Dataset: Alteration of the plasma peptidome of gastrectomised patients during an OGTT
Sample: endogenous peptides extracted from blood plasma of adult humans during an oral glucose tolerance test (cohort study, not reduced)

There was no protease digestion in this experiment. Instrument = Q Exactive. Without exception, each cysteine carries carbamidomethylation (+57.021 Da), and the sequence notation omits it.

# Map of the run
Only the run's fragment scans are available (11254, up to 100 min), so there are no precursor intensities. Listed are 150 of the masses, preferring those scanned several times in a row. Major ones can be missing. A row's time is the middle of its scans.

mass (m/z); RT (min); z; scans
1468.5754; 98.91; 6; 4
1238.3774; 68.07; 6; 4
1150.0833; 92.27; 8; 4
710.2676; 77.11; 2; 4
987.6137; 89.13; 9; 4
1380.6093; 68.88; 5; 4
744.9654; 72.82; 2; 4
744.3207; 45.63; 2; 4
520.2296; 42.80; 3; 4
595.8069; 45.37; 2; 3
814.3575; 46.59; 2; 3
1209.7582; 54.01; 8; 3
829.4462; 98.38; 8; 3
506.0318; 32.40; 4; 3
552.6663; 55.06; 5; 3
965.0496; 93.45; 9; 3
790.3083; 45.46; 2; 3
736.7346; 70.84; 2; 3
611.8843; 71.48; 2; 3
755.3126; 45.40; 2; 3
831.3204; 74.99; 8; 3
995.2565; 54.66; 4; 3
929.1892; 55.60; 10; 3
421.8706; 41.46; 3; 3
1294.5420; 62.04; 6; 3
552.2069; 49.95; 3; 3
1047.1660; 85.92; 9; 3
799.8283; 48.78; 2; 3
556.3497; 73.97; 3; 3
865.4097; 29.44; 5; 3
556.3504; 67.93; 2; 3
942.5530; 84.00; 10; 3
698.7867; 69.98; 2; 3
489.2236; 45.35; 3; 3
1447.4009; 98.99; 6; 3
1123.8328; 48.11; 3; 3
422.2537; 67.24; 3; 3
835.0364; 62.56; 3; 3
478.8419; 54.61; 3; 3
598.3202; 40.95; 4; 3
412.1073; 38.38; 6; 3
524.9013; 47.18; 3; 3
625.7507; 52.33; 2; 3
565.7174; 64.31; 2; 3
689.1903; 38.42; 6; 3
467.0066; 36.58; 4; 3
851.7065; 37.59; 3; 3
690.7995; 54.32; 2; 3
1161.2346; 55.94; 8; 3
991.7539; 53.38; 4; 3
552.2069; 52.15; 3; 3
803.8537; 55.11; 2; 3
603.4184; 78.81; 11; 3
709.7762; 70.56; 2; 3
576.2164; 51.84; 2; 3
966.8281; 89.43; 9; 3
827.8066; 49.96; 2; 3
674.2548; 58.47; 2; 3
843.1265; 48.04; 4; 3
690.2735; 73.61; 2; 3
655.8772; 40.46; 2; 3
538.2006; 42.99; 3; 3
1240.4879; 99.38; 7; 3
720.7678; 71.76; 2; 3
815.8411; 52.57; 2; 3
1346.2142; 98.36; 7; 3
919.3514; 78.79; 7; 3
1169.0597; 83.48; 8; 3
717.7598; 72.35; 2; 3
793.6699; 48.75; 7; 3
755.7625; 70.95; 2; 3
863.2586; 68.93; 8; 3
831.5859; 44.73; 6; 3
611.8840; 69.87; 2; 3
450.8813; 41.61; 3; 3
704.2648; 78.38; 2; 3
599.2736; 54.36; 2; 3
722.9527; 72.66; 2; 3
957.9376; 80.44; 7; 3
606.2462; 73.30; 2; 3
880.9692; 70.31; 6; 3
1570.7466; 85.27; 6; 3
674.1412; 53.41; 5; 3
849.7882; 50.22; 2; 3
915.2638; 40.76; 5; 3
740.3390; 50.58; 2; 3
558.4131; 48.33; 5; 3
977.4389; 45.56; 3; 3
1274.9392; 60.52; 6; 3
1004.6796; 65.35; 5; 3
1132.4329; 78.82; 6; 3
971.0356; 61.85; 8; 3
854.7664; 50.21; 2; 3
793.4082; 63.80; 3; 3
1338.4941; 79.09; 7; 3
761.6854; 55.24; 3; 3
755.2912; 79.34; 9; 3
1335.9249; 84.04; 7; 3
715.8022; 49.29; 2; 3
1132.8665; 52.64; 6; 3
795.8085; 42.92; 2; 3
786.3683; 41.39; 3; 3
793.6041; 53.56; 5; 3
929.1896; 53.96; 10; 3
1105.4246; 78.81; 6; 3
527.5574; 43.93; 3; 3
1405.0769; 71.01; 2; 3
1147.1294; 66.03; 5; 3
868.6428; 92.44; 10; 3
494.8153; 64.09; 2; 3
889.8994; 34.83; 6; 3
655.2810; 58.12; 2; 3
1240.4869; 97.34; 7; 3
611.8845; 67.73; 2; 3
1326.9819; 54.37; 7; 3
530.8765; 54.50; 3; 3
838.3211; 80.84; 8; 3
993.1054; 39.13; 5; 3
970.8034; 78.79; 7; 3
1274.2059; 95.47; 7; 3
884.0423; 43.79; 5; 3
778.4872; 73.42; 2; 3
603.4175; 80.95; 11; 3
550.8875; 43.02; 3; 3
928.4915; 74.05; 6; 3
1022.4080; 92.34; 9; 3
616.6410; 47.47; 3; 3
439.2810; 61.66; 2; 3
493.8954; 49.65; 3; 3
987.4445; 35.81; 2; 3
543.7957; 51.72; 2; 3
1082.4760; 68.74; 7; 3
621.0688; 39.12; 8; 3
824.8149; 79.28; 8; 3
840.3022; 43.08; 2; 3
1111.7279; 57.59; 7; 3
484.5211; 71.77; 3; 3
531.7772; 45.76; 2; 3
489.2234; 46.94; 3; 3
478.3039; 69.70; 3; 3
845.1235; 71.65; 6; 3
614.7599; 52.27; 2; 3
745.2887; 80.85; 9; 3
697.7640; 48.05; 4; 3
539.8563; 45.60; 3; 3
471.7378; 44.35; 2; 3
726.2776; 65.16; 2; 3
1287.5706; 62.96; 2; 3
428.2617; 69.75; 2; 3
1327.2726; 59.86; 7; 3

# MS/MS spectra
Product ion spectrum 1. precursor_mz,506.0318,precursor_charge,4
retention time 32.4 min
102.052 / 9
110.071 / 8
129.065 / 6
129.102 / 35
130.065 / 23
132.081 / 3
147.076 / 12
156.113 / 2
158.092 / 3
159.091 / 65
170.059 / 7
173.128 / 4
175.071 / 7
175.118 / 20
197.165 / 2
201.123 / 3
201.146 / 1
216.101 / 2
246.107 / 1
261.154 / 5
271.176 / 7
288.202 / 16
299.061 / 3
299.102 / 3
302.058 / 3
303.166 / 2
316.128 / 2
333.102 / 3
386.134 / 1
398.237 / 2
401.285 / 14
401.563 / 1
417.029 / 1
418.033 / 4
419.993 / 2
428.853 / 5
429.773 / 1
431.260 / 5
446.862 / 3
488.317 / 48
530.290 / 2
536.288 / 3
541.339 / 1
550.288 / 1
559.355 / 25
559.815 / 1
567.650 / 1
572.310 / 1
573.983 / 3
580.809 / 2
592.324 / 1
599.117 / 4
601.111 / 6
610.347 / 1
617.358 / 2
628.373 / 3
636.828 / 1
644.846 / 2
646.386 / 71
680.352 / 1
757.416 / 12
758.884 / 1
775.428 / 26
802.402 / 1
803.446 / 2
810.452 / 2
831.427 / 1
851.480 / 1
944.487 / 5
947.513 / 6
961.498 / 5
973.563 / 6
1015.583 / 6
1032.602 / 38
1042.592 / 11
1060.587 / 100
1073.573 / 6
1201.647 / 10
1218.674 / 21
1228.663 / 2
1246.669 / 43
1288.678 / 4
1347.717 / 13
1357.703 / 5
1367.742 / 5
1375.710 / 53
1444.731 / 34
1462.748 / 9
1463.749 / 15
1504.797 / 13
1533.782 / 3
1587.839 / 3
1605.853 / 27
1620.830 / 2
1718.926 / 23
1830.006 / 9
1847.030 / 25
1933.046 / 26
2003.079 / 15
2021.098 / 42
Annotation: 110.071 imm. H, 147.076 a2, 158.092 y1-NH3, 159.091 imm. W, 173.128 int SL-CO, 175.071 b2, 175.118 y1, 201.123 int SL, 201.146 y3++, 246.107 int SAS, 271.176 y2-NH3, 288.202 y2, 303.166 b3, 316.128 int WE, 398.237 b4-H2O, 401.285 y3, 488.317 y4, 541.339 y5-H2O, 559.355 y5, 628.373 y6-H2O, 646.386 y6, 757.416 y7-H2O, 758.884 b13-NH3++, 775.428 y7, 802.402 b14-NH3++, 810.452 b7, 944.487 y8-NH3, 961.498 y8, 1032.602 a9, 1042.592 b9-H2O, 1060.587 b9, 1218.674 a10, 1228.663 b10-H2O, 1246.669 b10, 1347.717 a11, 1357.703 b11-H2O, 1367.742 y11, 1375.710 b11, 1444.731 b12-H2O, 1462.748 b12, 1463.749 b12 M+1, 1504.797 y12, 1533.782 b13, 1587.839 y13-H2O, 1605.853 y13, 1620.830 b14, 1718.926 y14, 1830.006 y15-NH3, 1847.030 y15, 2021.098 p
Assignment: SSKITHRIHWESASLLR
Estimated probability: 0.99
Not ruled out: none

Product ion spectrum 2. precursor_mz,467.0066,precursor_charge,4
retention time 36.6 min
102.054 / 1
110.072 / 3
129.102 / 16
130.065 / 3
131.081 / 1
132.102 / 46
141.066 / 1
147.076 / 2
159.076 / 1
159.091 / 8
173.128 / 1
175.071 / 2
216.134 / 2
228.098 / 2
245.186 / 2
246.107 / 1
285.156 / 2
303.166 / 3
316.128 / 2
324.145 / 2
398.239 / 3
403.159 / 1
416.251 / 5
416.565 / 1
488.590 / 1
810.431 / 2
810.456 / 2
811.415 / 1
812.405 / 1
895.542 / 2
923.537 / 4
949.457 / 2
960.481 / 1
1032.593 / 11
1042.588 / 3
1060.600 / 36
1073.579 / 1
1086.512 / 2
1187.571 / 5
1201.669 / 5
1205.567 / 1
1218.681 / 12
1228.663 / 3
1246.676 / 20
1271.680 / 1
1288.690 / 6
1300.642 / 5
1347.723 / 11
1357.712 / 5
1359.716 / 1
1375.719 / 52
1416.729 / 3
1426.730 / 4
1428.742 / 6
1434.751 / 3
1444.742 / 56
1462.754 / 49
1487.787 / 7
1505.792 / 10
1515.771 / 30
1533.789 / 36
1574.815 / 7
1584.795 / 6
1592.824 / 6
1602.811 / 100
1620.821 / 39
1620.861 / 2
Against scan 1, the neutral mass is about 156.10 Da lighter. Recurring here: that scan's b3, b7, b9, b10, b11, b12, b13 and b14. Moved by the same mass: scan 1's y2 to 132.102 (y1 here), y3 to 245.186 (y2 here).
Annotation: 102.054 imm. E, 110.072 imm. H, 131.081 int SA-CO, 132.102 y1, 141.066 int SA-H2O, 147.076 a2, 159.076 int SA, 159.091 imm. W, 175.071 b2, 216.134 int SK, 228.098 int SAS-H2O, 245.186 y2, 246.107 int SAS, 285.156 b3-H2O, 303.166 b3, 316.128 int WE, 324.145 int HW, 398.239 b4-H2O, 403.159 int WES, 416.251 b4, 810.456 b7, 895.542 a8, 923.537 b8, 1042.588 b9-H2O, 1060.600 b9, 1218.681 a10, 1228.663 b10-H2O, 1246.676 b10, 1347.723 a11, 1357.712 b11-H2O, 1375.719 b11, 1434.751 a12, 1444.742 b12-H2O, 1462.754 b12, 1505.792 a13, 1515.771 b13-H2O, 1533.789 b13, 1592.824 a14, 1602.811 b14-H2O, 1620.821 b14
Assignment: SSKITHRIHWESASLL
Estimated probability: 0.99
Not ruled out: none

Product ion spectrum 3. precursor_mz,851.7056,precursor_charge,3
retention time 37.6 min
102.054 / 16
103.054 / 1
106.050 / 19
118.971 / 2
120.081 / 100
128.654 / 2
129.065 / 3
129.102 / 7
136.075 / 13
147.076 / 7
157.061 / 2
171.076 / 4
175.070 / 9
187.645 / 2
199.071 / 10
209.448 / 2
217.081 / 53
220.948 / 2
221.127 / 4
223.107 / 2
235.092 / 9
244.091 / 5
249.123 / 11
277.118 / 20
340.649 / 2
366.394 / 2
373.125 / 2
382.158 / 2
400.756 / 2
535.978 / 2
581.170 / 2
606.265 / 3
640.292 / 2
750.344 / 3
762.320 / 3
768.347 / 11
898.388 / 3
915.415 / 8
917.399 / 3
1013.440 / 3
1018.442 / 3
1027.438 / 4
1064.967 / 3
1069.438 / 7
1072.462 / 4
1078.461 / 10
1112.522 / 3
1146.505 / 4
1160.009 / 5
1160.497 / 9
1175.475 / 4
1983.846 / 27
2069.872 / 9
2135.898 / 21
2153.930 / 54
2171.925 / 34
Annotation: 102.054 imm. E, 106.050 y1, 120.081 imm. F, 136.075 imm. Y, 147.076 a2, 157.061 b2-H2O, 175.070 b2, 217.081 y2-H2O, 221.127 int FT-CO, 235.092 y2, 244.091 b3-H2O, 249.123 int FT, 277.118 int FE, 382.158 y3, 640.292 b6, 750.344 b7-H2O, 762.320 b14-H2O++, 768.347 b7, 898.388 y8, 915.415 b8, 1027.438 b19-NH3++, 1064.967 y19++, 1146.505 y20++, 1160.009 b21++, 1175.475 y10, 1983.846 b18, 2153.930 b20-H2O, 2171.925 b20
Assignment: SSSYSKQFTSSTSYNRGDSTFES
Estimated probability: 0.99
Not ruled out: none

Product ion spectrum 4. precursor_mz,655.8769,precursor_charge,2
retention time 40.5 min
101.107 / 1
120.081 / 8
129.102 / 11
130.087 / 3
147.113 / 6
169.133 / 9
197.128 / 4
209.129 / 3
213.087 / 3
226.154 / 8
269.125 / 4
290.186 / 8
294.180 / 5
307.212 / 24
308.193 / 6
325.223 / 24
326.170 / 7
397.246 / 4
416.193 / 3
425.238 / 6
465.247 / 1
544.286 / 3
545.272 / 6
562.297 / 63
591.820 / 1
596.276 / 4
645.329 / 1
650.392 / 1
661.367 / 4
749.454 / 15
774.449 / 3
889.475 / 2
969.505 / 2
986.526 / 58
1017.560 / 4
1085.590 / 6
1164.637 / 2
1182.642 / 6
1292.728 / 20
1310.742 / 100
Annotation: 101.107 a1, 120.081 imm. F, 129.102 y1-H2O, 130.087 y1-NH3, 147.113 y1, 169.133 int PV-CO, 197.128 int PV, 209.129 b2-NH3, 213.087 int PD, 226.154 b2, 269.125 int PGN, 294.180 y2, 307.212 b3-H2O, 308.193 b3-NH3, 325.223 b3, 326.170 int PDL, 416.193 int PGNF, 425.238 int VPDL, 465.247 y4, 545.272 y5-NH3, 562.297 y5, 661.367 y6, 749.454 b7, 774.449 y7, 889.475 y8, 969.505 y9-NH3, 986.526 y9, 1085.590 y10, 1164.637 b11, 1182.642 y11, 1310.742 p
Assignment: KPVPDLVPGNFK
Estimated probability: 0.99
Not ruled out: none

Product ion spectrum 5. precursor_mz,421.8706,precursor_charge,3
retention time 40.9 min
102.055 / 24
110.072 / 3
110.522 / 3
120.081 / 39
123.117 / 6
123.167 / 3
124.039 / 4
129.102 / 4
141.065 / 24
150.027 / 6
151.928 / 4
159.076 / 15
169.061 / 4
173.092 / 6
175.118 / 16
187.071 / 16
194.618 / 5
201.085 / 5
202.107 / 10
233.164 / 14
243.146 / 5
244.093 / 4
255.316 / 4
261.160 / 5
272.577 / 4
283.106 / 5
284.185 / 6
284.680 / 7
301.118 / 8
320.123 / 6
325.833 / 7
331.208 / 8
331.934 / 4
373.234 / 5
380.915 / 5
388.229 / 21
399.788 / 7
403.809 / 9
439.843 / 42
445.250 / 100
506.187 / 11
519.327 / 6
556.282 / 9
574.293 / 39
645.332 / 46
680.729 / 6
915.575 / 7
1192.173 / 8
Annotation: 102.055 imm. E, 120.081 imm. F, 159.076 a2, 169.061 b2-H2O, 173.092 int AE-CO, 175.118 y1, 187.071 b2, 194.618 y4++, 201.085 int AE, 233.164 int FL-CO, 244.093 b3, 261.160 int FL, 320.123 int GDF, 331.208 y3, 388.229 y4, 445.250 y5, 506.187 b5, 556.282 y6-H2O, 574.293 y6, 645.332 y7
Assignment: GEGDFLAEGGGVR
Estimated probability: 0.99
Not ruled out: none

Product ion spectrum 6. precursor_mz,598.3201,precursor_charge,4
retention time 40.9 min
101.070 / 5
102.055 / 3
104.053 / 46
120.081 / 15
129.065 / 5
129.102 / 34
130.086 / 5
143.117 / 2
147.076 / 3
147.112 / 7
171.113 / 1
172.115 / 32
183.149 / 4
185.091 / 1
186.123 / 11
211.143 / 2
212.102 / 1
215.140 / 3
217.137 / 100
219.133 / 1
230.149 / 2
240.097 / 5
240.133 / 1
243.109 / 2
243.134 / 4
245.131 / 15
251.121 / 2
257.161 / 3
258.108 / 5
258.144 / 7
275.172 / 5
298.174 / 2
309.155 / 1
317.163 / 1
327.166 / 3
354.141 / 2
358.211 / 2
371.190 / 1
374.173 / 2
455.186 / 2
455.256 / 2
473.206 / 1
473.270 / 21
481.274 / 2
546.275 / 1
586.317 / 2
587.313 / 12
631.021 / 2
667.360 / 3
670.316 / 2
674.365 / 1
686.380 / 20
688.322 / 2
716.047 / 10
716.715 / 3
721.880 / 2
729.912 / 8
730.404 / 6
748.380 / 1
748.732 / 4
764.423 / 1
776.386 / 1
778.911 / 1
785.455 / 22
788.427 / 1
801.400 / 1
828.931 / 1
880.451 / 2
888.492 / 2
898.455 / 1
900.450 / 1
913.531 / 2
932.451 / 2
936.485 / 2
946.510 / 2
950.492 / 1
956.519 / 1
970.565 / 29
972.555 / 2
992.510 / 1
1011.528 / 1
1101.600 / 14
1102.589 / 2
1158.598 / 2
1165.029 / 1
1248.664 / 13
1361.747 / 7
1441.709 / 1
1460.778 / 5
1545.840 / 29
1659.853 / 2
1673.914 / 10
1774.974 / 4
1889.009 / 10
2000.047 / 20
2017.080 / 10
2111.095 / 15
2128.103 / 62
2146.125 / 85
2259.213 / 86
Annotation: 101.070 imm. Q, 102.055 imm. E, 104.053 imm. M, 120.081 imm. F, 129.102 y1-H2O, 130.086 y1-NH3, 147.112 y1, 183.149 int PL-CO, 185.091 int SP, 186.123 int GK, 211.143 int PL, 212.102 int NP, 215.140 int IE-CO, 217.137 a2, 230.149 int TK, 240.097 int EQ-H2O, 243.109 int QN, 243.134 int IE, 245.131 b2, 257.161 y2-H2O, 258.108 int EQ, 258.144 y2-NH3, 275.172 y2, 298.174 int SPL, 309.155 int PTQ-H2O, 317.163 int MGK, 327.166 int PTQ, 358.211 y3-H2O, 371.190 int IEQ, 374.173 b3, 455.256 y4-H2O, 473.270 y4, 546.275 int PLFMG, 587.313 y5, 674.365 int PLFMGK, 686.380 y6, 716.047 y19+++, 729.912 y13++, 748.732 b20+++, 764.423 y14-H2O++, 785.455 y7, 913.531 y8, 932.451 b8, 950.492 b17-H2O++, 970.565 y9, 1101.600 y10, 1248.664 y11, 1361.747 y12, 1545.840 y14, 1673.914 y15, 1774.974 y16, 1889.009 y17, 2000.047 y18-NH3, 2017.080 y18, 2128.103 y19-H2O, 2146.125 y19, 2259.213 y20
Assignment: MIEQNTKSPLFMGKVVNPTQK
Estimated probability: 0.99
Not ruled out: none

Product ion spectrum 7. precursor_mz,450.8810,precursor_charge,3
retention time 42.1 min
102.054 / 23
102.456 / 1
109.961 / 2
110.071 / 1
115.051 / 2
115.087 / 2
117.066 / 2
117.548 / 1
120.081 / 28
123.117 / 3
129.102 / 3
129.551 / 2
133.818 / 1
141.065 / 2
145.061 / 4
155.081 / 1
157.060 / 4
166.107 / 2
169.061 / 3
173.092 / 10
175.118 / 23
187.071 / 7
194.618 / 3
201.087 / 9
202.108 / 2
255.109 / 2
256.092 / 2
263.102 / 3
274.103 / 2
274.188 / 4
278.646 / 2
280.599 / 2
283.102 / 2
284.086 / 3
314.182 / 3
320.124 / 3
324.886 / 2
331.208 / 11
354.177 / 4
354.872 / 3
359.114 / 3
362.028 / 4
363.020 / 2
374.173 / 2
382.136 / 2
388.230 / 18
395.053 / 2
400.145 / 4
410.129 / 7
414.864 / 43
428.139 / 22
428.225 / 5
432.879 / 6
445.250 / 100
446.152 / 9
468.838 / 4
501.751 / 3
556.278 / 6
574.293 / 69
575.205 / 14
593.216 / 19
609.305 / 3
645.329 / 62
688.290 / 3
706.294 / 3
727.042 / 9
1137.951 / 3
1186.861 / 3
Against scan 5, this peptide measures about 87.03 Da heavier. Shared peaks include scan 5's y1, y3, y4, y4++, y5, y6 and y7. Shifted by that mass: that scan's b2 to 274.103 (b3 here), b5 to 593.216 (b6 here).
Annotation: 102.054 imm. E, 115.051 int GG, 117.066 a2, 120.081 imm. F, 145.061 b2, 166.107 y3++, 169.061 int GE-H2O, 173.092 int AE-CO, 175.118 y1, 187.071 int GE, 194.618 y4++, 201.087 int AE, 256.092 b3-H2O, 263.102 int DF, 274.103 b3, 274.188 y2, 278.646 y6-H2O++, 314.182 y3-NH3, 320.124 int GDF, 331.208 y3, 388.230 y4, 428.139 b5-H2O, 428.225 y5-NH3, 445.250 y5, 446.152 b5, 501.751 y10-H2O++, 556.278 y6-H2O, 574.293 y6, 575.205 b6-H2O, 593.216 b6, 645.329 y7, 688.290 b7-H2O
Assignment: SGEGDFLAEGGGVR
Estimated probability: 0.99
Not ruled out: none

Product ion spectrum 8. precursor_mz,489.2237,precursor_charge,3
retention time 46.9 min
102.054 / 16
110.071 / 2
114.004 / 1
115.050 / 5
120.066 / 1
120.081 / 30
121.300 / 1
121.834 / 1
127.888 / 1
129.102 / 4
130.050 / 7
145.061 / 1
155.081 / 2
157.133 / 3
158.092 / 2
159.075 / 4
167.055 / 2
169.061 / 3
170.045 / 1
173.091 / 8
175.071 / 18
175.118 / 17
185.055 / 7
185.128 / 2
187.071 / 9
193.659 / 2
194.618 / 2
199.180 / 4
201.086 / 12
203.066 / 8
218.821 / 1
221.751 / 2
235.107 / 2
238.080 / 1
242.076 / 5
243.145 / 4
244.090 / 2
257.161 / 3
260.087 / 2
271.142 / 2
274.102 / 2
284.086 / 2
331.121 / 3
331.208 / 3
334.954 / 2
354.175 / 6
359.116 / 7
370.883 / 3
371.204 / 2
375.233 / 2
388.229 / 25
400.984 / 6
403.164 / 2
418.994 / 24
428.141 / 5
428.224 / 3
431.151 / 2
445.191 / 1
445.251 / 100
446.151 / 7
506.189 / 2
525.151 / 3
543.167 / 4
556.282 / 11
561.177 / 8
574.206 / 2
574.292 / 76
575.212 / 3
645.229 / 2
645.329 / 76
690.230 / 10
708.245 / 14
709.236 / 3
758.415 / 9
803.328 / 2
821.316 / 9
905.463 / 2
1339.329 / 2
Against scan 7, the neutral mass is about 115.03 Da heavier. Recurring here: that scan's y1, y3, y4, y4++, y5, y6 and y7. Moved by the same mass: that scan's b2 to 260.087 (b3 here), b5 to 561.177 (b6 here), b6 to 708.245 (b7 here).
Annotation: 102.054 imm. E, 115.050 int GG, 120.081 imm. F, 145.061 int SG, 157.133 int LA-CO, 158.092 y1-NH3, 159.075 int GE-CO, 169.061 int GE-H2O, 173.091 int AE-CO, 175.071 a2, 175.118 y1, 185.055 b2-H2O, 185.128 int LA, 187.071 int GE, 194.618 y4++, 201.086 int AE, 203.066 b2, 242.076 b3-H2O, 244.090 int GEG, 257.161 y2-NH3, 260.087 b3, 274.102 int SGE, 331.208 y3, 359.116 int GEGD, 371.204 y4-NH3, 388.229 y4, 428.141 b5-H2O, 428.224 y5-NH3, 445.251 y5, 446.151 b5, 543.167 b6-H2O, 556.282 y6-H2O, 561.177 b6, 574.292 y6, 645.329 y7, 690.230 b7-H2O, 708.245 b7, 758.415 y8
Assignment: DSGEGDFLAEGGGVR
Estimated probability: 0.99
Not ruled out: none

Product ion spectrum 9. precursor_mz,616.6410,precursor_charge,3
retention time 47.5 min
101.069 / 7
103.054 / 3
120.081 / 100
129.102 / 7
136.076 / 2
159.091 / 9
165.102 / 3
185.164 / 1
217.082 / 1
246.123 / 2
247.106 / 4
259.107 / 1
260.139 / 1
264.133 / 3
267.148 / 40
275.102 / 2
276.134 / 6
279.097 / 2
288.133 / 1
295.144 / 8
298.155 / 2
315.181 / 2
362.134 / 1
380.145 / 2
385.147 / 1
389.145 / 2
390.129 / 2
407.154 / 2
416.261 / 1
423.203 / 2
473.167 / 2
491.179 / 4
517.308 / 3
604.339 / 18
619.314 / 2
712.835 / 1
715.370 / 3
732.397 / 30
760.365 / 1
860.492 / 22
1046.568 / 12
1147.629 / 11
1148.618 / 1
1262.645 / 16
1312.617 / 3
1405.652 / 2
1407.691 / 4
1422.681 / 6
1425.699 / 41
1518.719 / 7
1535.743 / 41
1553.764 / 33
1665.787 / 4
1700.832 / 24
Annotation: 101.069 imm. Q, 120.081 imm. F, 136.076 imm. Y, 159.091 imm. W, 217.082 int DT, 260.139 int TW-CO, 267.148 a2, 276.134 int FQ, 279.097 int YD, 288.133 int TW, 295.144 b2, 315.181 int WK, 362.134 int YDT-H2O, 380.145 int YDT, 407.154 int QYD, 416.261 y3, 423.203 b3, 517.308 y4, 604.339 y5, 715.370 y6-NH3, 732.397 y6, 860.492 y7, 1046.568 y8, 1147.629 y9, 1262.645 y10, 1407.691 y11-H2O, 1425.699 y11, 1535.743 y12-H2O, 1553.764 y12, 1700.832 y13
Assignment: FFQYDTWKQSTQRL
Estimated probability: 0.99
Not ruled out: none

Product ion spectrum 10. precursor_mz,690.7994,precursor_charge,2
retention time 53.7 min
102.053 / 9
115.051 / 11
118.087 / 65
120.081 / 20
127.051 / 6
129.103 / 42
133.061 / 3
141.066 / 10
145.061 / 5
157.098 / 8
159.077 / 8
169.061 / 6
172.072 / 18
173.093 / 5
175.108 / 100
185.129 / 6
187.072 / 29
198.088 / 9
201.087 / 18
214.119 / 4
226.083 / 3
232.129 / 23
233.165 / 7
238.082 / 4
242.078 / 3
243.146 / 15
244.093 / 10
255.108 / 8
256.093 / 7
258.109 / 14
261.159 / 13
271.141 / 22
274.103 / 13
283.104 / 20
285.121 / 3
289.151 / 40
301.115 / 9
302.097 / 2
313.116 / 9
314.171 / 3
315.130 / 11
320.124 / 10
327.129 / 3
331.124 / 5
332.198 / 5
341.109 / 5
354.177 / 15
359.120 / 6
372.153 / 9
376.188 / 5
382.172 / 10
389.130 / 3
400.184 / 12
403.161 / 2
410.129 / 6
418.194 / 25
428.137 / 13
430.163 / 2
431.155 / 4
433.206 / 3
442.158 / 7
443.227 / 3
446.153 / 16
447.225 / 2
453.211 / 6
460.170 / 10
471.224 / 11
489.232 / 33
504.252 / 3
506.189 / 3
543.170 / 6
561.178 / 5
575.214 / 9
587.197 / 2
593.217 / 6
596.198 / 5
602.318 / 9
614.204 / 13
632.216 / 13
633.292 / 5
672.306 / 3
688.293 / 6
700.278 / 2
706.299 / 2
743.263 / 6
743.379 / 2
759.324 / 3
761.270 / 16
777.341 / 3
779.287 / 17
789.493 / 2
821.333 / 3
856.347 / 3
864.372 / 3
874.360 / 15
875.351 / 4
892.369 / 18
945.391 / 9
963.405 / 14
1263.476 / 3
Annotation: 115.051 int GG, 118.087 y1, 120.081 imm. F, 127.051 int SG-H2O, 145.061 int SG, 157.098 y2-H2O, 159.077 a2, 169.061 b2-H2O, 172.072 int GGG, 173.093 int AE-CO, 175.108 y2, 185.129 int LA, 187.072 b2, 201.087 int AE, 214.119 y3-H2O, 226.083 int GEG-H2O, 232.129 y3, 233.165 int FL-CO, 244.093 int GEG, 256.093 b3-H2O, 258.109 int AEG, 261.159 int FL, 271.141 y4-H2O, 274.103 b3, 289.151 y4, 301.115 int EGGG, 302.097 int EGD, 313.116 b4-H2O, 314.171 int LAE, 315.130 int AEGG, 320.124 int GDF, 331.124 b4, 332.198 int FLA, 359.120 int GEGD, 376.188 int DFL, 389.130 int DSGE, 400.184 y5-H2O, 418.194 y5, 433.206 int GDFL, 442.158 b5-H2O, 447.225 int DFLA, 460.170 b5, 471.224 y6-H2O, 489.232 y6, 602.318 y7, 614.204 b7-H2O, 632.216 b7, 761.270 b8-H2O, 779.287 b8, 864.372 a9, 874.360 b9-H2O, 892.369 b9, 945.391 b10-H2O, 963.405 b10
Assignment: ADSGEGDFLAEGGGV
Estimated probability: 0.99
Not ruled out: none

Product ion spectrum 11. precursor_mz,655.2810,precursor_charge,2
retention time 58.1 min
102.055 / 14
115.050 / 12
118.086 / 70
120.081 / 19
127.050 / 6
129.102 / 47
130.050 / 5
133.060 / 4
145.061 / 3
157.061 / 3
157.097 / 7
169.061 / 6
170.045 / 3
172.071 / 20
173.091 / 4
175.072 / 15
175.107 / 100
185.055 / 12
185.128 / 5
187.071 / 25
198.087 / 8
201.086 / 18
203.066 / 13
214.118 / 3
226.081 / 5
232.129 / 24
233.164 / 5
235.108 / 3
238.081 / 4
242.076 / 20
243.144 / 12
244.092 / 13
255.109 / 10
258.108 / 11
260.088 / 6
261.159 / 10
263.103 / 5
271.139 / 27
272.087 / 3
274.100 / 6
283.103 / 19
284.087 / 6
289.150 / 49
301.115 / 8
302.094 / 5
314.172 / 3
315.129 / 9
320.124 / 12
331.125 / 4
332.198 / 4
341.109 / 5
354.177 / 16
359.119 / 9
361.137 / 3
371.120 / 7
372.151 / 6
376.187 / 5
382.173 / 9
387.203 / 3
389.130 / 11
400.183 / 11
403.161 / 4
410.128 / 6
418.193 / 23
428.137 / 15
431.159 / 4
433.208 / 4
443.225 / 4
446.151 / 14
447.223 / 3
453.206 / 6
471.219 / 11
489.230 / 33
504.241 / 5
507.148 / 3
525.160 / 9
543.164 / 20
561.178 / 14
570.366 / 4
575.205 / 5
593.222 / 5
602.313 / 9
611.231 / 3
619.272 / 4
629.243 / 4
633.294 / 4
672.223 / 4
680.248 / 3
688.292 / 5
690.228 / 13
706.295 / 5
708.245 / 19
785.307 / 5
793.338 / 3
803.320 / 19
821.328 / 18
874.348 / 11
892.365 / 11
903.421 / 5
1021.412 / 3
Against scan 10, the neutral mass is about 71.04 Da lighter. Shared peaks include scan 10's y1, y2, y3, y4, y5, y6 and y7. Shifted by that mass: scan 10's b3 to 203.066 (b2 here), b4 to 260.088 (b3 here), b5 to 389.130 (b4 here), b7 to 561.178 (b6 here), b8 to 708.245 (b7 here).
Annotation: 102.055 imm. E, 115.050 int GG, 118.086 y1, 120.081 imm. F, 127.050 int SG-H2O, 145.061 int SG, 157.097 y2-H2O, 169.061 int GE-H2O, 172.071 int GGG, 173.091 int AE-CO, 175.072 a2, 175.107 y2, 185.055 b2-H2O, 185.128 int LA, 187.071 int GE, 201.086 int AE, 203.066 b2, 214.118 y3-H2O, 226.081 int GEG-H2O, 232.129 y3, 233.164 int FL-CO, 235.108 int DF-CO, 242.076 b3-H2O, 244.092 int GEG, 258.108 int AEG, 260.088 b3, 261.159 int FL, 263.103 int DF, 271.139 y4-H2O, 274.100 int SGE, 289.150 y4, 301.115 int EGGG, 314.172 int LAE, 315.129 int AEGG, 320.124 int GDF, 331.125 int SGEG, 332.198 int FLA, 359.119 int GEGD, 361.137 a4, 371.120 b4-H2O, 376.187 int DFL, 389.130 b4, 400.183 y5-H2O, 418.193 y5, 428.137 b5-H2O, 433.208 int GDFL, 446.151 b5, 447.223 int DFLA, 471.219 y6-H2O, 489.230 y6, 543.164 b6-H2O, 561.178 b6, 602.313 y7, 680.248 a7, 708.245 b7, 793.338 a8, 803.320 b8-H2O, 821.328 b8, 874.348 b9-H2O, 892.365 b9, 903.421 y10-H2O, 1021.412 b10
Assignment: DSGEGDFLAEGGGV
Estimated probability: 0.99
Not ruled out: none

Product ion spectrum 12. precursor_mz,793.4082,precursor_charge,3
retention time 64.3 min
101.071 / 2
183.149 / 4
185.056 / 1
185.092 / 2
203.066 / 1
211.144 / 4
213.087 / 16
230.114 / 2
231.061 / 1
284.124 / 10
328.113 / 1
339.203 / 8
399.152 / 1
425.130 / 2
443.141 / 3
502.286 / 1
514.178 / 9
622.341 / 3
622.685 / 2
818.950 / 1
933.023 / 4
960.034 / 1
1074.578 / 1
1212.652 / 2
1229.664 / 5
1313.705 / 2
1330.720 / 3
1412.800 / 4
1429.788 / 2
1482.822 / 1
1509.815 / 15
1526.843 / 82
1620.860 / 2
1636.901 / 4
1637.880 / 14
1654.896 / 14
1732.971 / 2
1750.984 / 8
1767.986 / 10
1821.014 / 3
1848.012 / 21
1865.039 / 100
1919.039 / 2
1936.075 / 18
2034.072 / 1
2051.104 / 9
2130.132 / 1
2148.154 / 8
Annotation: 101.071 imm. Q, 183.149 int PL-CO, 185.092 int DP-CO, 203.066 a2, 211.144 int PL, 213.087 int DP, 231.061 b2, 284.124 int PDA, 328.113 b3, 339.203 int PLQ, 399.152 int DPDA, 425.130 b4-H2O, 443.141 b4, 502.286 y4, 514.178 b5, 818.950 y14-H2O++, 933.023 y16++, 960.034 y17-NH3++, 1074.578 y19++, 1212.652 y10-NH3, 1229.664 y10, 1313.705 y11-NH3, 1330.720 y11, 1429.788 y12, 1509.815 y13-NH3, 1526.843 y13, 1636.901 y14-H2O, 1637.880 y14-NH3, 1654.896 y14, 1767.986 y15, 1848.012 y16-NH3, 1865.039 y16, 1919.039 y17-NH3, 1936.075 y17, 2034.072 y18-NH3, 2051.104 y18, 2130.132 y19-H2O, 2148.154 y19
Assignment: DDPDAPLQPVTPLQLFEGRRN
Estimated probability: 0.99
Not ruled out: none

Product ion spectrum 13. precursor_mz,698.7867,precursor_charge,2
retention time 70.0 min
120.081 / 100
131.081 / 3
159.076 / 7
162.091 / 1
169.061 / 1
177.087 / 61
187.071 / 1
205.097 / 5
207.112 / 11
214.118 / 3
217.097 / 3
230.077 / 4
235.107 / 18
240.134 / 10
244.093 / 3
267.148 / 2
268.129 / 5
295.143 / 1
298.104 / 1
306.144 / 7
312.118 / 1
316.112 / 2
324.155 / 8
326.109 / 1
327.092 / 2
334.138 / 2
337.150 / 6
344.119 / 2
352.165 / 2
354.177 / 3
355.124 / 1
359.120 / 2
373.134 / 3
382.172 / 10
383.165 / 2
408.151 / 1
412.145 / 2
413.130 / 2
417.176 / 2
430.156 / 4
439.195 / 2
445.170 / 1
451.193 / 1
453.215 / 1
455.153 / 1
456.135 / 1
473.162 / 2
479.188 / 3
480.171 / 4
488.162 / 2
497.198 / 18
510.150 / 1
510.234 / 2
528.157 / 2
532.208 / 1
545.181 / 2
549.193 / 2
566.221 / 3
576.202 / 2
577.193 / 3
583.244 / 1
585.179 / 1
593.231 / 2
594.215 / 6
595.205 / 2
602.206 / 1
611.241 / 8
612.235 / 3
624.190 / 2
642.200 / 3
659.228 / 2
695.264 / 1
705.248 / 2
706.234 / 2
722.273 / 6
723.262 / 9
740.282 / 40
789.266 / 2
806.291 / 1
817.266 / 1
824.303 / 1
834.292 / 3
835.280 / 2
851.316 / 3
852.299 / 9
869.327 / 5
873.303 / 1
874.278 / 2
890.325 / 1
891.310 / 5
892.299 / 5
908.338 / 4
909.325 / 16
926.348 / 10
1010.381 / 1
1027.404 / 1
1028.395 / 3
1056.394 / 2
Annotation: 120.081 imm. F, 159.076 y2-H2O, 169.061 b2, 177.087 y2, 187.071 int EG, 205.097 int GF, 207.112 int FS-CO, 214.118 int VN, 217.097 int FS-H2O, 230.077 int ND, 235.107 int FS, 240.134 a3, 244.093 int NE, 267.148 int FF-CO, 268.129 b3, 295.143 int FF, 298.104 int EEG-H2O, 306.144 y3-H2O, 316.112 int EEG, 324.155 y3, 334.138 int EGF, 344.119 int NDN, 352.165 int GFF, 354.177 a4, 355.124 int NEE-H2O, 359.120 int DNE, 373.134 int NEE, 382.172 b4, 430.156 int NEEG, 439.195 int GFFS, 453.215 y4-H2O, 473.162 int NDNE, 479.188 b5-H2O, 480.171 b5-NH3, 488.162 int DNEE, 497.198 b5, 510.234 y5-H2O, 583.244 a6, 593.231 b6-H2O, 594.215 b6-NH3, 611.241 b6, 722.273 b7-H2O, 723.262 b7-NH3, 740.282 b7, 851.316 b8-H2O, 852.299 b8-NH3, 869.327 b8, 908.338 b9-H2O, 909.325 b9-NH3, 926.348 b9, 1056.394 b10-NH3
Assignment: [Gln->pyro-Glu]-QGVNDNEEGFFSA
Estimated probability: 0.99
Not ruled out: none

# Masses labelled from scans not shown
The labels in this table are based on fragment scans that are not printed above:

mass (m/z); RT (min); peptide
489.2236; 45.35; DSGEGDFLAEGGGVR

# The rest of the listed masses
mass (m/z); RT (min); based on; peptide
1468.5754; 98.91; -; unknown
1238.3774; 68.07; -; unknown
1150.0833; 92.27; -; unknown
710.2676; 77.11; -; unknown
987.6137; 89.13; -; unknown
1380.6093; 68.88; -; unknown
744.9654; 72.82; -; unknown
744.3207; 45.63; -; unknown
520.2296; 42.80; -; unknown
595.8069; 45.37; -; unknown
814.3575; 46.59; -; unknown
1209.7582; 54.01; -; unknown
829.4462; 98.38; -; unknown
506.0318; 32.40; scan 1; SSKITHRIHWESASLLR
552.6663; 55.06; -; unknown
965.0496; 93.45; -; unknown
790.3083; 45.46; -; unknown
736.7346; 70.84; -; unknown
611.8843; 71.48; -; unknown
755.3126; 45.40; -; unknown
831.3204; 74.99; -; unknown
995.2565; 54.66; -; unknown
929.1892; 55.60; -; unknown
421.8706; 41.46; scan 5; GEGDFLAEGGGVR
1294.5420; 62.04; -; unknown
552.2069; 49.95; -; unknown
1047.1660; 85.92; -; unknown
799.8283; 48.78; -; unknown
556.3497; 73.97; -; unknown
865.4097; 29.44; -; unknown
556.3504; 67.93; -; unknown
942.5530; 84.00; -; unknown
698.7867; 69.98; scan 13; [Gln->pyro-Glu]-QGVNDNEEGFFSA
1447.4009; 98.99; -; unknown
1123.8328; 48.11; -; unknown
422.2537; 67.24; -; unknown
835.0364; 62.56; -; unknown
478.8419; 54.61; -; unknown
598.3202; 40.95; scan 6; MIEQNTKSPLFMGKVVNPTQK
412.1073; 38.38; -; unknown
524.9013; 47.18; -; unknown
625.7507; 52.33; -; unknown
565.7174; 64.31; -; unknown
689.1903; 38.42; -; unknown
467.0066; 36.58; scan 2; SSKITHRIHWESASLL
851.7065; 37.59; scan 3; SSSYSKQFTSSTSYNRGDSTFES
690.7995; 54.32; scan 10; ADSGEGDFLAEGGGV
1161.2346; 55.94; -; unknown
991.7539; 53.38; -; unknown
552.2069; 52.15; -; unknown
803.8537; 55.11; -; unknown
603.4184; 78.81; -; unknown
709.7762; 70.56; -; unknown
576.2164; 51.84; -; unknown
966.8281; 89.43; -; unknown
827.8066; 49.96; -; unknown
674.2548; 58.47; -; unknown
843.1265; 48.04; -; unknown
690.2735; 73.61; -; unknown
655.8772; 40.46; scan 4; KPVPDLVPGNFK
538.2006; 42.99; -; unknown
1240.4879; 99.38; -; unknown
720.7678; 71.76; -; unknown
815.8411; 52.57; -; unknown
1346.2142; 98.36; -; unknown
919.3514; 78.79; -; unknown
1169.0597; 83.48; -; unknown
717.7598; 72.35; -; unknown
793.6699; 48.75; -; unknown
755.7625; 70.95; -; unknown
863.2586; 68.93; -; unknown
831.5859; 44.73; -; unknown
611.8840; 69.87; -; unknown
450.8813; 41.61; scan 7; SGEGDFLAEGGGVR
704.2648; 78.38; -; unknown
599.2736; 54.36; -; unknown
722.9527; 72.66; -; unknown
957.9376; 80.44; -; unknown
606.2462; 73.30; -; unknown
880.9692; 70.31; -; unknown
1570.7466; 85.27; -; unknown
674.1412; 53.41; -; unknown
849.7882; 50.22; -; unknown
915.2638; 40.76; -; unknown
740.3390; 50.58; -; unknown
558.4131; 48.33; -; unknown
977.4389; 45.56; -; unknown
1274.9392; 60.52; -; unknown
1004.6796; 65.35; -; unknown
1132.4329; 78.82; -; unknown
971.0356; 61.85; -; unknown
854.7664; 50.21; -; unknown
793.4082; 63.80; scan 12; DDPDAPLQPVTPLQLFEGRRN
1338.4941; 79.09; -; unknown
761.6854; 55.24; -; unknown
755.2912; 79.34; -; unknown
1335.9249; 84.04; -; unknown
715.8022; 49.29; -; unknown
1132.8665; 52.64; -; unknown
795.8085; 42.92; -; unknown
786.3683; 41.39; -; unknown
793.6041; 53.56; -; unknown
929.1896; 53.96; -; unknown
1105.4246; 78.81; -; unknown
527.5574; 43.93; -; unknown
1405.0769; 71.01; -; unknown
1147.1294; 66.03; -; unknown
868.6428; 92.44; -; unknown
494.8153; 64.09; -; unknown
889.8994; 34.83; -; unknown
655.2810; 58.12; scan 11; DSGEGDFLAEGGGV
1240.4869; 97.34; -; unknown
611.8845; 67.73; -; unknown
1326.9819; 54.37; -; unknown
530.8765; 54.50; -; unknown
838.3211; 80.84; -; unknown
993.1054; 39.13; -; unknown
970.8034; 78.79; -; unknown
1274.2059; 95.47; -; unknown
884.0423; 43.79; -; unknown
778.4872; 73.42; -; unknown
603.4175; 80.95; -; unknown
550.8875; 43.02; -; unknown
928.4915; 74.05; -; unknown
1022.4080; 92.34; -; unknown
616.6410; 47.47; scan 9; FFQYDTWKQSTQRL
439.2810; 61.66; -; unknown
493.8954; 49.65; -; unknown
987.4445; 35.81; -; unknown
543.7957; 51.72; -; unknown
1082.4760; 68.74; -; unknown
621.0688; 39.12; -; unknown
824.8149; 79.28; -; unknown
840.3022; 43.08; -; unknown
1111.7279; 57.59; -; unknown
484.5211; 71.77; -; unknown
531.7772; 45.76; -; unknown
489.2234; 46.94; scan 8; DSGEGDFLAEGGGVR
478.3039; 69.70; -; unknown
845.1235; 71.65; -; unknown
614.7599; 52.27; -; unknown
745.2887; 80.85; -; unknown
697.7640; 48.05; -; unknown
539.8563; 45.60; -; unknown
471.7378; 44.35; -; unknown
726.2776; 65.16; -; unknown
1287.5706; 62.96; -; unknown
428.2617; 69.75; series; likely an ethoxylated polymer, in a series 44.026 Da apart in neutral mass
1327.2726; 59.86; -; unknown